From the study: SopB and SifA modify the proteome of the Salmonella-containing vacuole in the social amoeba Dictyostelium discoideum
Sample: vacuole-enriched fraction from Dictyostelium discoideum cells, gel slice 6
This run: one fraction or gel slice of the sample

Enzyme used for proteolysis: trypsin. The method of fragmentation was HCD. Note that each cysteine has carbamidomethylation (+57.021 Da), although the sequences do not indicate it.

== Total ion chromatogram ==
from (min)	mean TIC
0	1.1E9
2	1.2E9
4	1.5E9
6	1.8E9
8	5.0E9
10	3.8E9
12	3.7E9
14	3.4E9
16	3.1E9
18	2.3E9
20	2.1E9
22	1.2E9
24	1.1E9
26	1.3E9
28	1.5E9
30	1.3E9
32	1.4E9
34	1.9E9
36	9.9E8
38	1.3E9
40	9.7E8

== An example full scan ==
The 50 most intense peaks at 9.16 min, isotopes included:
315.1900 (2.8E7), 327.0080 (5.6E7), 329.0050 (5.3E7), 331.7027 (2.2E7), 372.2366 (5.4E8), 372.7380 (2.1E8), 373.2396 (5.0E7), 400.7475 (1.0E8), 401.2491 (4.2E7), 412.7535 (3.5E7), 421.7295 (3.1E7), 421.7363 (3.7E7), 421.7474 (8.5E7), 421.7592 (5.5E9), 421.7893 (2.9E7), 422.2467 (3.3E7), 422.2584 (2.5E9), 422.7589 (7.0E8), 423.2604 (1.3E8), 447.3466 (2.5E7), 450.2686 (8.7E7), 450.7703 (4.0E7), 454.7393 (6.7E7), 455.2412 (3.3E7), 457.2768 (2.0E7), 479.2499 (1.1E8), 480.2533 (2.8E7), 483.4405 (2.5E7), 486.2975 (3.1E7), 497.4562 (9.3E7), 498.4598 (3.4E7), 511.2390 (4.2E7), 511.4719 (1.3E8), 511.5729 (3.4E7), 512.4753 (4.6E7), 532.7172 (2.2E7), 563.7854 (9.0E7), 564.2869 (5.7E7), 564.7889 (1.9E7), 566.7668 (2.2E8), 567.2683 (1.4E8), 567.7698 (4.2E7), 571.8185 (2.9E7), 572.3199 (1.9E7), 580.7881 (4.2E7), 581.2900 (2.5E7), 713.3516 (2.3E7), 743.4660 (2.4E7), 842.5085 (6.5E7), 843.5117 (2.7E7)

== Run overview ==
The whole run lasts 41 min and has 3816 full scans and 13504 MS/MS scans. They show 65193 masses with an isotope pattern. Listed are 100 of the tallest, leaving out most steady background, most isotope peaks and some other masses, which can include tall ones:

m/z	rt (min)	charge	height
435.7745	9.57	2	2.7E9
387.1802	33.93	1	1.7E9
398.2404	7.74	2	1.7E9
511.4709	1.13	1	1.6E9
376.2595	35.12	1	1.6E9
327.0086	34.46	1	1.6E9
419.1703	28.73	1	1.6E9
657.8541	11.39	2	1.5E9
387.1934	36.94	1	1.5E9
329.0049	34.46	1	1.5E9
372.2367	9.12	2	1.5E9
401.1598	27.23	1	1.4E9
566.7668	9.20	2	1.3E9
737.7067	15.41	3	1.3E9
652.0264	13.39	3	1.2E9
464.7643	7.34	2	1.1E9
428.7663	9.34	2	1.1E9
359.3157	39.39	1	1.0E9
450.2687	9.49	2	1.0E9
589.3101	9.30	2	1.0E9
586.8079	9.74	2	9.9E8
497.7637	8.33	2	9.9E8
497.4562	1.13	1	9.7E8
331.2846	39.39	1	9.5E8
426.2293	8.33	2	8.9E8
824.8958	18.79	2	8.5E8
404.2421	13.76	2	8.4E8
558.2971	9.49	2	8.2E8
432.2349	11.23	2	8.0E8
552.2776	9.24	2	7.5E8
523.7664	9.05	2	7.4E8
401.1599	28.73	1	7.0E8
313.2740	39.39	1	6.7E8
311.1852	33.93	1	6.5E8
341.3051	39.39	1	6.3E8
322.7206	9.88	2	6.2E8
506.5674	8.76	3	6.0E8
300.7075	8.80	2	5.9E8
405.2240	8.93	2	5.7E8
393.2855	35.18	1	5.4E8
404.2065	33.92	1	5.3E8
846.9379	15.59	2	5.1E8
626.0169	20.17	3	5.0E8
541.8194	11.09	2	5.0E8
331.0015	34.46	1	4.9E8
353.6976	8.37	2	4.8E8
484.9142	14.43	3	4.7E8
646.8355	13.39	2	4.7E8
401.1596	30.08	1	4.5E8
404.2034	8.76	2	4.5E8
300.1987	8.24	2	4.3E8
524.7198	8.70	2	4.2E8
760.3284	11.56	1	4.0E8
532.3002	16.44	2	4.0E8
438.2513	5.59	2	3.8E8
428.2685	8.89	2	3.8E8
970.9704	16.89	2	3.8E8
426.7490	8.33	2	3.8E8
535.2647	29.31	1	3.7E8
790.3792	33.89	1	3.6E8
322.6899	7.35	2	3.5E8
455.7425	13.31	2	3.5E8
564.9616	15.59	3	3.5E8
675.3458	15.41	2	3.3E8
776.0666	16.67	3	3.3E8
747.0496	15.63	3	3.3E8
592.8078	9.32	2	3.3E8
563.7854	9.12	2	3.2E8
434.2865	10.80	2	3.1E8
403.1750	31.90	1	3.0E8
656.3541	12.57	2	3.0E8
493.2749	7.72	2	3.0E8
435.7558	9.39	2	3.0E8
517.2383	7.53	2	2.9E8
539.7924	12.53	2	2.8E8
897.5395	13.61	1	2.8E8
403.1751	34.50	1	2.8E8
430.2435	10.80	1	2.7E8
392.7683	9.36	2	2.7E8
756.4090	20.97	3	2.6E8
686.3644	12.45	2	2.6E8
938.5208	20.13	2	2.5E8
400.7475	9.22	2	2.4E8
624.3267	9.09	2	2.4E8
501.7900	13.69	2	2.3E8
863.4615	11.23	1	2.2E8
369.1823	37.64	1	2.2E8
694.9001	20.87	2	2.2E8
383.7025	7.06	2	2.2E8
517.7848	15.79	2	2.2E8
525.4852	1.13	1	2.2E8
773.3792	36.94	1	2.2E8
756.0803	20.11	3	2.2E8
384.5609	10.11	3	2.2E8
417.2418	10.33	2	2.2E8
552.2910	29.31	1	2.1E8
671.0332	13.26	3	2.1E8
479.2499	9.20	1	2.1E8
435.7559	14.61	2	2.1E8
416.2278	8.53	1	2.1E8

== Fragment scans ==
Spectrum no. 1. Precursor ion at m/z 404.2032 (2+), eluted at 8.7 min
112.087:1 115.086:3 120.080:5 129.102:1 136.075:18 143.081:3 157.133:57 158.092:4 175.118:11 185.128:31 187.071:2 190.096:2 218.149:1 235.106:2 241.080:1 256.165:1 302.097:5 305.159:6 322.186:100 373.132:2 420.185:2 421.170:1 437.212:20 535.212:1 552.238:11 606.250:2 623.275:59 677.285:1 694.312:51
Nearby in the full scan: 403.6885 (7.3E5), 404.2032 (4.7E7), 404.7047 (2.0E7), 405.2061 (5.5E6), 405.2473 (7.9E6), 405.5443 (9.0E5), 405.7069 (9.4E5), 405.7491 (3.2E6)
Annotated peaks: 175.12 (y1), 322.19 (y2), 437.21 (y3), 552.24 (y4), 623.28 (y5), 694.31 (y6), 185.13 (b2), 256.17 (b3), 158.09 (y1-NH3), 305.16 (y2-NH3), 420.19 (y3-NH3), 535.21 (y4-NH3), 606.25 (y5-NH3), 677.29 (y6-NH3), 157.13 (a2), 115.09 (int AA-CO), 143.08 (int AA), 187.07 (int AD), 302.10 (int ADD), 373.13 (int AADD), 112.09 (immonium R-NH3), 120.08 (immonium F)
Matches:
1. LAADDFR [99%]

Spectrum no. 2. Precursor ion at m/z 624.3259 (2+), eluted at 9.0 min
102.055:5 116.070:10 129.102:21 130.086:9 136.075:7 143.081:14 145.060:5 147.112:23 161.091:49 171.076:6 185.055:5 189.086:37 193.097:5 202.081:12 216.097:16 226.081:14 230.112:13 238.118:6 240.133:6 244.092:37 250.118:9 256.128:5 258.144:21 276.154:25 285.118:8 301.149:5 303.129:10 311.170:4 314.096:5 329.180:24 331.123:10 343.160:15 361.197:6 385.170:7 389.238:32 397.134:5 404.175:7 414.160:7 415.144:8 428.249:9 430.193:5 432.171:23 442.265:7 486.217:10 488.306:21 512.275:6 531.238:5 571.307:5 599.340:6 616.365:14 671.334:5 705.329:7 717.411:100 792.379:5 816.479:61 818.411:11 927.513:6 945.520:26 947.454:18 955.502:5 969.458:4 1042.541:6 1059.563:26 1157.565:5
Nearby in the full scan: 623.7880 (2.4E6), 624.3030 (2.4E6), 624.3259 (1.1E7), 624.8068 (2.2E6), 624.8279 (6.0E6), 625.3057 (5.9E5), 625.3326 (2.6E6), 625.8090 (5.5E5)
Annotated peaks: 147.11 (y1), 276.15 (y2), 389.24 (y3), 488.31 (y4), 616.37 (y5), 717.41 (y6), 816.48 (y7), 945.52 (y8), 1059.56 (y9), 189.09 (b2), 303.13 (b3), 432.17 (b4), 531.24 (b5), 129.10 (y1-H2O), 130.09 (y1-NH3), 258.14 (y2-H2O), 599.34 (y5-NH3), 927.51 (y8-H2O), 1042.54 (y9-NH3), 171.08 (b2-H2O), 285.12 (b3-H2O), 414.16 (b4-H2O), 415.14 (b4-NH3), 161.09 (a2), 404.18 (a4), 202.08 (int SN), 216.10 (int NE-CO), 226.08 (int NE-H2O), 230.11 (int TQ), 244.09 (int NE), 311.17 (int VTQ-H2O), 329.18 (int VTQ), 331.12 (int SNE), 343.16 (int NEV), 428.25 (int VTQV), 430.19 (int SNEV), 442.27 (int TQVI), 102.06 (immonium E)
Matches:
1. TSNEVTQVIEK [99%]

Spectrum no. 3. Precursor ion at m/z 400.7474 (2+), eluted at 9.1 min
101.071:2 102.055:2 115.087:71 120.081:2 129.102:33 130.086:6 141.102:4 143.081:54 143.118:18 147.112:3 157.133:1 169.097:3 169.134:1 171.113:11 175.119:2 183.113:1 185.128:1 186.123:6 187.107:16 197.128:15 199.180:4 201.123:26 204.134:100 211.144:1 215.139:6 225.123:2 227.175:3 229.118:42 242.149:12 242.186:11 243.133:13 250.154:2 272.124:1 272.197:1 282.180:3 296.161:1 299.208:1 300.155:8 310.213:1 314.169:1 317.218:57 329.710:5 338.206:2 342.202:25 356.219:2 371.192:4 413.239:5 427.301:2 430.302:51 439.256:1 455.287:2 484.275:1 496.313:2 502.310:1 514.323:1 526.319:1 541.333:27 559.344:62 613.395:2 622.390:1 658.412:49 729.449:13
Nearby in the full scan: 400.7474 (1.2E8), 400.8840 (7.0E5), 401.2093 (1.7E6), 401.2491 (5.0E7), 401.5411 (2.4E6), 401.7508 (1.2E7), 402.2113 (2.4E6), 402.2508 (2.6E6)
Annotated peaks: 147.11 (y1), 317.22 (y3), 430.30 (y4), 559.34 (y5), 658.41 (y6), 329.71 (y6++), 729.45 (y7), 143.08 (b2), 242.15 (b3), 371.19 (b4), 484.28 (b5), 129.10 (y1-H2O), 130.09 (y1-NH3), 299.21 (y3-H2O), 541.33 (y5-H2O), 115.09 (a2), 143.12 (int AV-CO), 157.13 (int LA-CO), 171.11 (int AV), 185.13 (int LA), 201.12 (int VE-CO), 215.14 (int EL-CO), 225.12 (int EL-H2O), 229.12 (int VE), 243.13 (int EL), 296.16 (int ELA-H2O), 300.16 (int AVE), 314.17 (int ELA), 342.20 (int VEL), 413.24 (int AVEL), 102.06 (immonium E)
Matches:
1. AAVELAVK [95%]

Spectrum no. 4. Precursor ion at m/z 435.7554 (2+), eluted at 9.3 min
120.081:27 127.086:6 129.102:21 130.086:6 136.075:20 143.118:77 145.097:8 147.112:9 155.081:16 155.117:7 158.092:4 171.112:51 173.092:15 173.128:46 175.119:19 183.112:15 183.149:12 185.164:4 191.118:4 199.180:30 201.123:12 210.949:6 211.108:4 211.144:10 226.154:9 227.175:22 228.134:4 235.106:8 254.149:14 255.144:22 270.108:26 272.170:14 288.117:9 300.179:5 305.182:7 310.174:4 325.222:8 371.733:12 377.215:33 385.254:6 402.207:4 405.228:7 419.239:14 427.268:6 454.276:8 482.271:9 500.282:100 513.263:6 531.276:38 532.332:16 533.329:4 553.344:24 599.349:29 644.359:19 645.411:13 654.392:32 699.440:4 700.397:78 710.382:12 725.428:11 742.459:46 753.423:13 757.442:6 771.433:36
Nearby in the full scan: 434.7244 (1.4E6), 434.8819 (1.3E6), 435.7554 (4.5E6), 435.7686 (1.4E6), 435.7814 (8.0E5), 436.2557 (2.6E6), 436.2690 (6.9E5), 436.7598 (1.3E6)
Annotated peaks: 175.12 (y1), 272.17 (y2), 385.25 (y3), 500.28 (y4), 300.18 (y5++), 700.40 (y6), 771.43 (y7), 171.11 (b2), 158.09 (y1-NH3), 255.14 (y2-NH3), 482.27 (y4-H2O), 753.42 (y7-H2O), 377.22 (y7-H2O++), 254.15 (b3-H2O), 143.12 (a2), 145.10 (int AT-CO), 155.08 (int AT-H2O), 173.09 (int AT), 173.13 (int TV-CO), 183.11 (int TV-H2O), 183.15 (int LP-CO), 201.12 (int TV), 211.14 (int LP)
Matches:
1. VATVS[Formyl]LPR [90%]

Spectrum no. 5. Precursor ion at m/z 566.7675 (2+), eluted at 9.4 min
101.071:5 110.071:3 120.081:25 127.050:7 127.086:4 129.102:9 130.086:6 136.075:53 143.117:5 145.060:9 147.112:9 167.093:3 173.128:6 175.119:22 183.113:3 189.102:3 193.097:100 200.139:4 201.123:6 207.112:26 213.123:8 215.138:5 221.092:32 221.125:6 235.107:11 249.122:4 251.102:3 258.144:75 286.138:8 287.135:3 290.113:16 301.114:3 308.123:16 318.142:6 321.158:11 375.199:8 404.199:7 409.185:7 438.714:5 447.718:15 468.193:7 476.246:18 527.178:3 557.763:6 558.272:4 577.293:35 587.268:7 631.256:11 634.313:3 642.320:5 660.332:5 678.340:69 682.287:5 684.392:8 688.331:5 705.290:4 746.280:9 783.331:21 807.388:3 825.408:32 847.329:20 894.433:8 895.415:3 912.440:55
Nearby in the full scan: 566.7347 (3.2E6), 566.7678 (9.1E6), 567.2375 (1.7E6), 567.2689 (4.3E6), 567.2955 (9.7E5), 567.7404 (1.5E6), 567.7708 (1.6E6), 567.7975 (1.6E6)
Annotated peaks: 175.12 (y1), 375.20 (y3), 476.25 (y4), 577.29 (y5), 678.34 (y6), 825.41 (y7), 912.44 (y8), 221.09 (b2), 308.12 (b3), 287.14 (y2-NH3), 660.33 (y6-H2O), 404.20 (y7-H2O++), 894.43 (y8-H2O), 895.42 (y8-NH3), 447.72 (y8-H2O++), 290.11 (b3-H2O), 193.10 (a2), 557.76 (precursor-H2O++), 207.11 (int SF-CO), 235.11 (int SF), 249.12 (int FT), 251.10 (int YS), 120.08 (immonium F), 136.08 (immonium Y)
Matches:
1. GYSFTTTAER [99%]

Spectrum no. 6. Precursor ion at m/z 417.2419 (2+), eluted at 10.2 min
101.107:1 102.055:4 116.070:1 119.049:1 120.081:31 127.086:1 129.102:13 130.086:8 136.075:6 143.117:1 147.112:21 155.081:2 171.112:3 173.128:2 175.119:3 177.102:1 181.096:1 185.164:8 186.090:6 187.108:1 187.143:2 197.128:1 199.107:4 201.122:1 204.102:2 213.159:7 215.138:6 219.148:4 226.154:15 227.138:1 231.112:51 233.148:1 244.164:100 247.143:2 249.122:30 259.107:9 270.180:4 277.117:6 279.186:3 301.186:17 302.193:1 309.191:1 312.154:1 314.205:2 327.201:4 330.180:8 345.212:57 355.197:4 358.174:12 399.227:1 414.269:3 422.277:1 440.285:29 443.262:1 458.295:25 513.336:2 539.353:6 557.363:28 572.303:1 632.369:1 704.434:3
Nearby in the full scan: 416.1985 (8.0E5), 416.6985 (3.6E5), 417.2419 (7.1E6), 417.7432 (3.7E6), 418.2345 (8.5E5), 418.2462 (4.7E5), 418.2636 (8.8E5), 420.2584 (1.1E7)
Annotated peaks: 147.11 (y1), 244.16 (y2), 345.21 (y3), 458.30 (y4), 557.36 (y5), 279.19 (y5++), 704.43 (y6), 277.12 (b2), 129.10 (y1-H2O), 130.09 (y1-NH3), 226.15 (y2-H2O), 227.14 (y2-NH3), 327.20 (y3-H2O), 440.29 (y4-H2O), 539.35 (y5-H2O), 270.18 (y5-H2O++), 259.11 (b2-H2O), 358.17 (b3-H2O), 572.30 (b5-H2O), 102.06 (a1), 249.12 (a2), 171.11 (int TP-CO), 181.10 (int TP-H2O), 185.16 (int VL-CO), 187.14 (int LT-CO), 197.13 (int LT-H2O), 199.11 (int TP), 213.16 (int VL), 215.14 (int LT), 219.15 (int FV-CO), 247.14 (int FV), 314.21 (int VLT), 101.11 (immonium K), 120.08 (immonium F)
Matches:
1. EFVLTPK [99%]

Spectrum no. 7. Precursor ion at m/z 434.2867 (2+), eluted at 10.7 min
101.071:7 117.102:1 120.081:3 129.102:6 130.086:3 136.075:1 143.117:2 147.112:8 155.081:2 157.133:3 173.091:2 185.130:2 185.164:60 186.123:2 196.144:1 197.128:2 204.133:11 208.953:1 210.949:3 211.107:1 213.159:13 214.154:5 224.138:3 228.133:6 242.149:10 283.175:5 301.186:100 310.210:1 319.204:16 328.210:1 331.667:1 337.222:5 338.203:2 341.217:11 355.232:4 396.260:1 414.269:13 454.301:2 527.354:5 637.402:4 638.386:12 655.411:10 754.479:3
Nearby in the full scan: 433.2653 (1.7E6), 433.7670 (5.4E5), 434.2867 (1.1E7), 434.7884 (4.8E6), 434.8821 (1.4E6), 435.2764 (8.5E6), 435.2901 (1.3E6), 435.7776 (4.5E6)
Annotated peaks: 147.11 (y1), 204.13 (y2), 301.19 (y3), 414.27 (y4), 527.35 (y5), 655.41 (y6), 328.21 (y6++), 754.48 (y7), 213.16 (b2), 341.22 (b3), 454.30 (b4), 129.10 (y1-H2O), 130.09 (y1-NH3), 186.12 (y2-H2O), 283.18 (y3-H2O), 396.26 (y4-H2O), 638.39 (y6-NH3), 185.16 (a2), 155.08 (int PG), 214.15 (int QI-CO), 228.13 (int VQ), 242.15 (int QI), 355.23 (int QII), 101.07 (immonium Q)
Matches:
1. LVQIIPGK [99%]

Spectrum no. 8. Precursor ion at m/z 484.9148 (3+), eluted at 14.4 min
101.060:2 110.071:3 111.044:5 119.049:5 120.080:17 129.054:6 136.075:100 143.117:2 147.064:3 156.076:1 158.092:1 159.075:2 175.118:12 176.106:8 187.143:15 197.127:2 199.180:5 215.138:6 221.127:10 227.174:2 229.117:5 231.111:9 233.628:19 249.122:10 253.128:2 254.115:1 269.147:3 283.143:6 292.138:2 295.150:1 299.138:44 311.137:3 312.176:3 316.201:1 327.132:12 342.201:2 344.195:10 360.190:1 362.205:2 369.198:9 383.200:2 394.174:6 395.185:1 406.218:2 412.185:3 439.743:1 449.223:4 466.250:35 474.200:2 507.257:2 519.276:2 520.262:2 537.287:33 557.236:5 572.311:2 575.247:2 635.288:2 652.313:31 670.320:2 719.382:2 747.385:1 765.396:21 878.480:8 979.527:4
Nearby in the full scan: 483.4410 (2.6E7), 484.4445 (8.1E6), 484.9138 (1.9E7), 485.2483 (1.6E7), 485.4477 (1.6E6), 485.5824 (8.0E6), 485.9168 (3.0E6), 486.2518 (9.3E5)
Annotated peaks: 175.12 (y1), 312.18 (y2), 369.20 (y3), 466.25 (y4), 233.63 (y4++), 537.29 (y5), 269.15 (y5++), 652.31 (y6), 765.40 (y7), 383.20 (y7++), 878.48 (y8), 439.74 (y8++), 979.53 (y9), 327.13 (b2), 474.20 (b3), 575.25 (b4), 158.09 (y1-NH3), 295.15 (y2-NH3), 449.22 (y4-NH3), 520.26 (y5-NH3), 635.29 (y6-NH3), 747.39 (y7-H2O), 557.24 (b4-H2O), 670.32 (b5-H2O), 299.14 (a2), 187.14 (int TI-CO), 197.13 (int TI-H2O), 199.18 (int II-CO), 215.14 (int TI), 221.13 (int FT-CO), 227.17 (int II), 229.12 (int ID), 231.11 (int FT-H2O), 249.12 (int FT), 283.14 (int YF-CO), 292.14 (int PGH), 311.14 (int YF), 342.20 (int IID), 344.20 (int FTI-H2O), 362.21 (int FTI), 394.17 (int YFT-H2O), 412.19 (int YFT), 110.07 (immonium H), 120.08 (immonium F), 136.08 (immonium Y)
Matches:
1. YYFTIIDAPGHR [99%]

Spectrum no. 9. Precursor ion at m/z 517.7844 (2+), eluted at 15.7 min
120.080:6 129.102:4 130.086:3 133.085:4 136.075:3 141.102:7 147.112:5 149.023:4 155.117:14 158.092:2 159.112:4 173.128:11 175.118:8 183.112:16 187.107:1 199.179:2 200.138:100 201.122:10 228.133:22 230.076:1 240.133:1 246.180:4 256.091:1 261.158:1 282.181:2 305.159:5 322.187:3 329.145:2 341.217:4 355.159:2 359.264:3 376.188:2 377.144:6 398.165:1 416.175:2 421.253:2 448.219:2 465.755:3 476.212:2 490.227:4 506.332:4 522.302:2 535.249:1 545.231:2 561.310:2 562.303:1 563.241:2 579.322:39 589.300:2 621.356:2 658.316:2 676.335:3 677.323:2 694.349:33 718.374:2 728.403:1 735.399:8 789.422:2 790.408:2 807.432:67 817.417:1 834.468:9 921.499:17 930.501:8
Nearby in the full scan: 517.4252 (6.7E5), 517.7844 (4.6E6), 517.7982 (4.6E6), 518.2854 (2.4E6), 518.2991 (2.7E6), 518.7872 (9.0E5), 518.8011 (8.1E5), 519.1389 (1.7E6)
Annotated peaks: 175.12 (y1), 322.19 (y2), 421.25 (y3), 522.30 (y4), 579.32 (y5), 694.35 (y6), 807.43 (y7), 228.13 (b2), 341.22 (b3), 158.09 (y1-NH3), 305.16 (y2-NH3), 561.31 (y5-H2O), 676.34 (y6-H2O), 677.32 (y6-NH3), 789.42 (y7-H2O), 790.41 (y7-NH3), 200.14 (a2), 173.13 (int TV-CO), 183.11 (int TV-H2O), 201.12 (int TV), 120.08 (immonium F)
Matches:
1. NILDGTVFR [99%]

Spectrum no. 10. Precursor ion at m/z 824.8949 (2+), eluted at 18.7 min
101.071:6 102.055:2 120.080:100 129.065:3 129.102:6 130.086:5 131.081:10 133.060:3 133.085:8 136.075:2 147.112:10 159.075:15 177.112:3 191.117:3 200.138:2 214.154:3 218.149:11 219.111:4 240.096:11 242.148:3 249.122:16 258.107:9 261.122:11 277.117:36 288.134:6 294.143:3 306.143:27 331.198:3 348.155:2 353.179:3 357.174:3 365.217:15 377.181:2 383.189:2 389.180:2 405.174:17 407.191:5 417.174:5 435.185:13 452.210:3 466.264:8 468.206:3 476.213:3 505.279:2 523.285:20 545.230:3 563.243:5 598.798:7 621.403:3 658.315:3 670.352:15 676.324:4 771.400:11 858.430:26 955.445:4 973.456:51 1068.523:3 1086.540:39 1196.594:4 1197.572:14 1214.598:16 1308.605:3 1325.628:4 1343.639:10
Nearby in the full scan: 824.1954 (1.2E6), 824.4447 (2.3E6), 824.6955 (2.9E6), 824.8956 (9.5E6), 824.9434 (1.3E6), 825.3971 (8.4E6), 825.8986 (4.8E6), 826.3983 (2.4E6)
Annotated peaks: 147.11 (y1), 218.15 (y2), 365.22 (y3), 466.26 (y4), 523.29 (y5), 670.35 (y6), 771.40 (y7), 858.43 (y8), 973.46 (y9), 1086.54 (y10), 1214.60 (y11), 1343.64 (y12), 159.08 (b2), 306.14 (b3), 435.19 (b4), 563.24 (b5), 676.32 (b6), 129.10 (y1-H2O), 130.09 (y1-NH3), 200.14 (y2-H2O), 505.28 (y5-H2O), 955.45 (y9-H2O), 1068.52 (y10-H2O), 1196.59 (y11-H2O), 1197.57 (y11-NH3), 598.80 (y11-H2O++), 1325.63 (y12-H2O), 288.13 (b3-H2O), 417.17 (b4-H2O), 545.23 (b5-H2O), 658.32 (b6-H2O), 131.08 (a2), 407.19 (a4), 191.12 (int AF-CO), 214.15 (int QL-CO), 219.11 (int AF), 240.10 (int EQ-H2O), 242.15 (int QL), 249.12 (int TF), 258.11 (int EQ), 277.12 (int FE), 348.16 (int AFE), 357.17 (int QLD), 377.18 (int GTFA), 405.17 (int FEQ), 476.21 (int AFEQ), 101.07 (immonium Q), 102.06 (immonium E), 120.08 (immonium F)
Matches:
1. SAFEQLDSTFGTFAK [99%]

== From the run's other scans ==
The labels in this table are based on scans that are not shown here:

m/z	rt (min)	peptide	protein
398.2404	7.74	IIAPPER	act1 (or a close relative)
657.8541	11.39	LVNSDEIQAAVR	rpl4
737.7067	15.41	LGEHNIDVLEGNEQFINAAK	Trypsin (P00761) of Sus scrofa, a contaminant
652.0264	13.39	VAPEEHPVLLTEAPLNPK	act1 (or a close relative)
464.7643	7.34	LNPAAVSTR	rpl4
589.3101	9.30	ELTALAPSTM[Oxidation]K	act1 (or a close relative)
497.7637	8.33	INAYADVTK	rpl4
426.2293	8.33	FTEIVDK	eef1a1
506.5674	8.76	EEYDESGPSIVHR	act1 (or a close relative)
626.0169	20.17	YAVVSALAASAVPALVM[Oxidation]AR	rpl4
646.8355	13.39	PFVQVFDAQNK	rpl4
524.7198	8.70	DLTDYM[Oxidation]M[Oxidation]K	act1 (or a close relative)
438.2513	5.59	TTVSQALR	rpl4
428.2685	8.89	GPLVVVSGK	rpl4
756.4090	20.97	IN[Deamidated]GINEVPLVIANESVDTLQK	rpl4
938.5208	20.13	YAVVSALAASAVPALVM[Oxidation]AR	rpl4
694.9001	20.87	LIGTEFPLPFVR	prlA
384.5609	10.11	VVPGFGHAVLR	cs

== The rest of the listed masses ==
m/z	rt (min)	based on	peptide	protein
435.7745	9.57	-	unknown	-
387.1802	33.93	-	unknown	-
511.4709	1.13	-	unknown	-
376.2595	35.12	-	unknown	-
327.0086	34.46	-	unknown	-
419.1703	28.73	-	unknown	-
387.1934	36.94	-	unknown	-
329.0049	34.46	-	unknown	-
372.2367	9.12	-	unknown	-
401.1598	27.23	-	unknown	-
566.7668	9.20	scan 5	GYSFTTTAER	act1 (or a close relative)
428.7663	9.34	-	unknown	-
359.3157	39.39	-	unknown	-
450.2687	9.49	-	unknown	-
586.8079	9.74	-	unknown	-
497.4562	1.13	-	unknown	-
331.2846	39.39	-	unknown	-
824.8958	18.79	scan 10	SAFEQLDSTFGTFAK	rpl4
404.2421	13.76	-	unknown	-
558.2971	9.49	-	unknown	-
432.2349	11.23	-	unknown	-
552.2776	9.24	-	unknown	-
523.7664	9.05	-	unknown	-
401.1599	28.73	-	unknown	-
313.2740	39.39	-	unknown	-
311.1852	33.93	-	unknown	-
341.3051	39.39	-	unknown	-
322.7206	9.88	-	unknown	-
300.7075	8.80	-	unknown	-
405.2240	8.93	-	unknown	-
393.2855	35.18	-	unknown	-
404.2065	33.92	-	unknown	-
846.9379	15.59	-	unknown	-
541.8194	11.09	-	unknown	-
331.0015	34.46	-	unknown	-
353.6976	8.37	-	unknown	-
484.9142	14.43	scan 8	YYFTIIDAPGHR	eef1a1
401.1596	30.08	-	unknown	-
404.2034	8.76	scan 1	LAADDFR	KRT10 of Homo sapiens (or a close relative), a contaminant
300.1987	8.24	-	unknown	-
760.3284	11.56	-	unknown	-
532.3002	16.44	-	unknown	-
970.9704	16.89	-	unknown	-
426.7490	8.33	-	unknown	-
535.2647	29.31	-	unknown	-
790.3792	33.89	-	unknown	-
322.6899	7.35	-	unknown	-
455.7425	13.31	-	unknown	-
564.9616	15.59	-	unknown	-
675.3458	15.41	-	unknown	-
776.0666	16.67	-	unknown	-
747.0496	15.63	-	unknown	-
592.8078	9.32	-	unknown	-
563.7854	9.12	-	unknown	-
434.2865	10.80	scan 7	LVQIIPGK	cs
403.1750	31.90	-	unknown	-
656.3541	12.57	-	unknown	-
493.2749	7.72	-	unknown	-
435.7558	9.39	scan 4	VATVS[Formyl]LPR	Trypsin (P00761) of Sus scrofa, a contaminant
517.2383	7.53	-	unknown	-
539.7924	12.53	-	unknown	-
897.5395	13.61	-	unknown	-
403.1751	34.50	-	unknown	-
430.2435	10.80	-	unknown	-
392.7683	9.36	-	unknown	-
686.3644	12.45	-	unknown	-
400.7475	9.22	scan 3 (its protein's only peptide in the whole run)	AAVELAVK	clpA (rests on one peptide)
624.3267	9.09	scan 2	TSNEVTQVIEK	prlA
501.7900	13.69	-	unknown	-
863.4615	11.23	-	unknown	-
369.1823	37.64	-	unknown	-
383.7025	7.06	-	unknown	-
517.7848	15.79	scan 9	NILDGTVFR	idhM
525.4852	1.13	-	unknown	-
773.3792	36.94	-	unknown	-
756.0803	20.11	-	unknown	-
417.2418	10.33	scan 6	EFVLTPK	ctsD
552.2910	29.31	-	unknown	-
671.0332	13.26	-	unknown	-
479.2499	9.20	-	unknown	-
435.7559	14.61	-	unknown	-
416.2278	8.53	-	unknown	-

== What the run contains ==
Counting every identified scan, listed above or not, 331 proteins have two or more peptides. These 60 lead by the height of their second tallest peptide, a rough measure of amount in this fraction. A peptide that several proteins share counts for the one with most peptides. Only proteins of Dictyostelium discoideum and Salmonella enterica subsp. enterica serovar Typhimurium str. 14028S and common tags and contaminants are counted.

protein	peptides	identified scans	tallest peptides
Major actin (act1, P07830) (or a close relative)	44	107	1.8E9 1.7E9 1.3E9
Large ribosomal subunit protein uL4 (rpl4, Q54Z69)	57	140	2.2E9 1.5E9 1.1E9
Trypsin (P00761, Sus scrofa), a common contaminant	17	30	5.5E9 1.3E9 1.3E9
Elongation factor 1-alpha (eef1a1, P0CT31)	45	91	1.7E9 1.1E9 8.9E8
Keratin, type I cytoskeletal 10 (KRT10, P13645, Homo sapiens), a common contaminant	28	59	4.5E8 2.6E8 2.6E8
Proliferation-associated protein A (prlA, Q1ZXG4)	24	57	2.5E8 2.4E8 2.2E8
Citrate synthase, mitochondrial (cs, Q553V1)	37	112	3.1E8 2.2E8 1.4E8
Fructose-bisphosphate aldolase (fba, Q86A67)	20	51	3.9E8 1.9E8 1.8E8
Aspartate aminotransferase, mitochondrial (aatA, Q55F21)	26	50	2.0E8 1.9E8 1.8E8
Isocitrate dehydrogenase [NADP], mitochondrial (idhM, Q75JR2)	27	56	2.2E8 1.7E8 7.4E7
Keratin, type II cytoskeletal 1 (KRT1, P04264, Homo sapiens), a common contaminant	33	72	1.9E8 1.5E8 1.2E8
Keratin, type I cytoskeletal 14 (KRT14, P02533, Homo sapiens), a common contaminant	21	34	2.1E8 1.2E8 6.1E7
Cathepsin D (ctsD, O76856)	11	25	2.2E8 1.0E8 6.6E7
Actin-related protein 3 (arpC, P42528)	30	65	9.9E7 9.2E7 7.8E7
Aspartate aminotransferase, cytoplasmic (aatB, Q54SF7)	20	52	1.6E8 9.0E7 7.8E7
Beta-ureidopropionase (pyd3, Q964D8)	19	29	1.2E8 9.0E7 3.0E7
Major vault protein alpha (mvpA, P34118)	33	58	7.9E7 7.8E7 6.6E7
Actin-related protein 2/3 complex subunit 1 (arcA, O96622)	14	25	9.2E7 7.3E7 4.3E7
Major vault protein beta (mvpB, P54659)	35	57	7.9E7 7.0E7 4.4E7
ATP synthase F(1) complex catalytic subunit beta, mitochondrial (atp5f1b, Q55CS9)	23	47	8.3E7 6.9E7 5.8E7
Probable acetyl-CoA acetyltransferase (DDB_G0271544, Q86AD9)	18	37	7.2E7 6.1E7 5.1E7
acetyl-CoA C-acyltransferase (DDB_G0274339, Q86IY4)	12	22	8.2E7 6.1E7 5.9E7
Dihydrolipoyllysine-residue succinyltransferase component of 2-oxoglutarate dehydrogenase complex, mitochondrial (odhB, Q869Y7)	14	29	1.6E8 5.6E7 5.6E7
V-type proton ATPase subunit C (vatC, P54648)	16	24	7.0E7 5.5E7 4.6E7
Actin-related protein 2 (arpB, O96621)	21	51	1.1E8 5.3E7 5.0E7
Keratin, type II cytoskeletal 2 epidermal (KRT2, P35908, Homo sapiens), a common contaminant	19	30	6.6E7 4.9E7 4.8E7
Keratin, type I cytoskeletal 9 (KRT9, P35527, Homo sapiens), a common contaminant	15	23	1.0E8 4.7E7 3.7E7
Mitochondrial-processing peptidase subunit beta (mppB, Q4W6B5)	23	37	8.3E7 4.5E7 4.2E7
Probable cycloartenol-C-24-methyltransferase 1 (smt1, Q54I98)	12	24	4.7E7 4.5E7 3.4E7
Eukaryotic translation initiation factor 2 subunit 2 (eif2s2, Q54T27)	9	10	5.5E7 4.5E7 1.5E7
Elongation factor Tu (tufA, P0A1H5, Salmonella typhimurium)	14	23	5.8E7 4.2E7 2.2E7
V-type proton ATPase subunit d (vatD-1, P54641)	17	30	5.7E7 3.9E7 3.8E7
Elongation factor Tu, mitochondrial (tufm, Q54HB2)	20	36	5.0E7 3.8E7 3.4E7
Coronin-A (corA, P27133)	16	23	4.3E7 3.8E7 3.5E7
Succinate--CoA ligase [GDP-forming] subunit beta, mitochondrial (scsB, Q869S7)	15	23	5.3E7 3.8E7 2.8E7
Branched-chain-amino-acid aminotransferase (bcaA, Q54N47)	12	18	5.1E7 3.8E7 2.6E7
Large ribosomal subunit protein uL3 (rpl3, P34113)	16	30	4.1E7 3.5E7 3.2E7
Peroxisomal multifunctional enzyme A (mfeA, Q9NKW1)	12	30	4.2E7 3.5E7 3.2E7
Probable ATP-dependent RNA helicase ddx6 (ddx6, Q54E49)	14	23	5.2E7 3.5E7 3.3E7
Glutathione S-transferase domain-containing protein (efa1G, B0G141)	18	21	3.9E7 2.8E7 2.4E7
Protein disulfide-isomerase 1 (pdi1, Q86IA3)	17	34	4.5E7 2.7E7 2.4E7
Eukaryotic translation initiation factor 3 subunit M (eif3m, Q54KZ8)	17	26	3.9E7 2.7E7 2.7E7
Heat shock protein (ddj1, Q54VQ1)	12	16	4.2E7 2.7E7 1.0E7
Succinate--CoA ligase [ADP-forming] subunit beta, mitochondrial (scsC, Q55AI5)	15	21	2.6E7 2.6E7 2.5E7
Hydroxymethylglutaryl-CoA synthase A (hgsA, P54872)	13	14	4.1E7 2.6E7 1.5E7
Putative protein disulfide-isomerase DDB_G0275025 (DDB_G0275025, Q869Z0)	16	19	3.8E7 2.5E7 2.1E7
Large ribosomal subunit protein eL8 (rpl7a, Q54ZD1)	12	16	2.8E7 2.5E7 2.5E7
Large ribosomal subunit protein uL10 (rplp0, P22685)	11	14	5.0E7 2.5E7 2.0E7
Adenosylhomocysteinase (sahA, P10819)	8	9	3.2E7 2.5E7 1.7E7
Annexin A7 (nxnA, P24639)	10	10	2.3E7 2.2E7 1.6E7
Keratin, type II cytoskeletal 5 (KRT5, P13647, Homo sapiens), a common contaminant	7	9	2.8E7 2.2E7 1.4E7
Isovaleryl-CoA dehydrogenase, mitochondrial (ivdA, Q54W88)	8	14	2.1E7 2.0E7 1.4E7
Enoyl-CoA hydratase/isomerase domain-containing protein (DDB_G0287741, Q54JY1)	11	11	3.9E7 2.0E7 6.9E6
Endothelial monocyte-activating polypeptide II pro-EMAP II family protein (DDB_G0291926, Q54DX3)	14	15	2.6E7 1.9E7 1.4E7
rRNA 2'-O-methyltransferase fibrillarin (fbl, Q55CW0)	9	15	8.4E7 1.9E7 1.4E7
Mitochondrial-processing peptidase subunit alpha-2 (mppA2, Q54F93)	11	14	2.5E7 1.9E7 1.5E7
Probable lanosterol 14-alpha demethylase (cyp51, Q1ZXH9)	13	14	1.8E7 1.8E7 1.0E7
RNA-binding region RNP-1 domain-containing protein (DDB_G0279539, B0G128)	5	5	1.8E7 1.8E7 8.0E6
V-type proton ATPase subunit H (vatH, Q8MML6)	13	17	4.1E7 1.7E7 1.7E7
Adenylosuccinate synthetase (purA, P21900)	13	14	2.0E7 1.7E7 1.0E7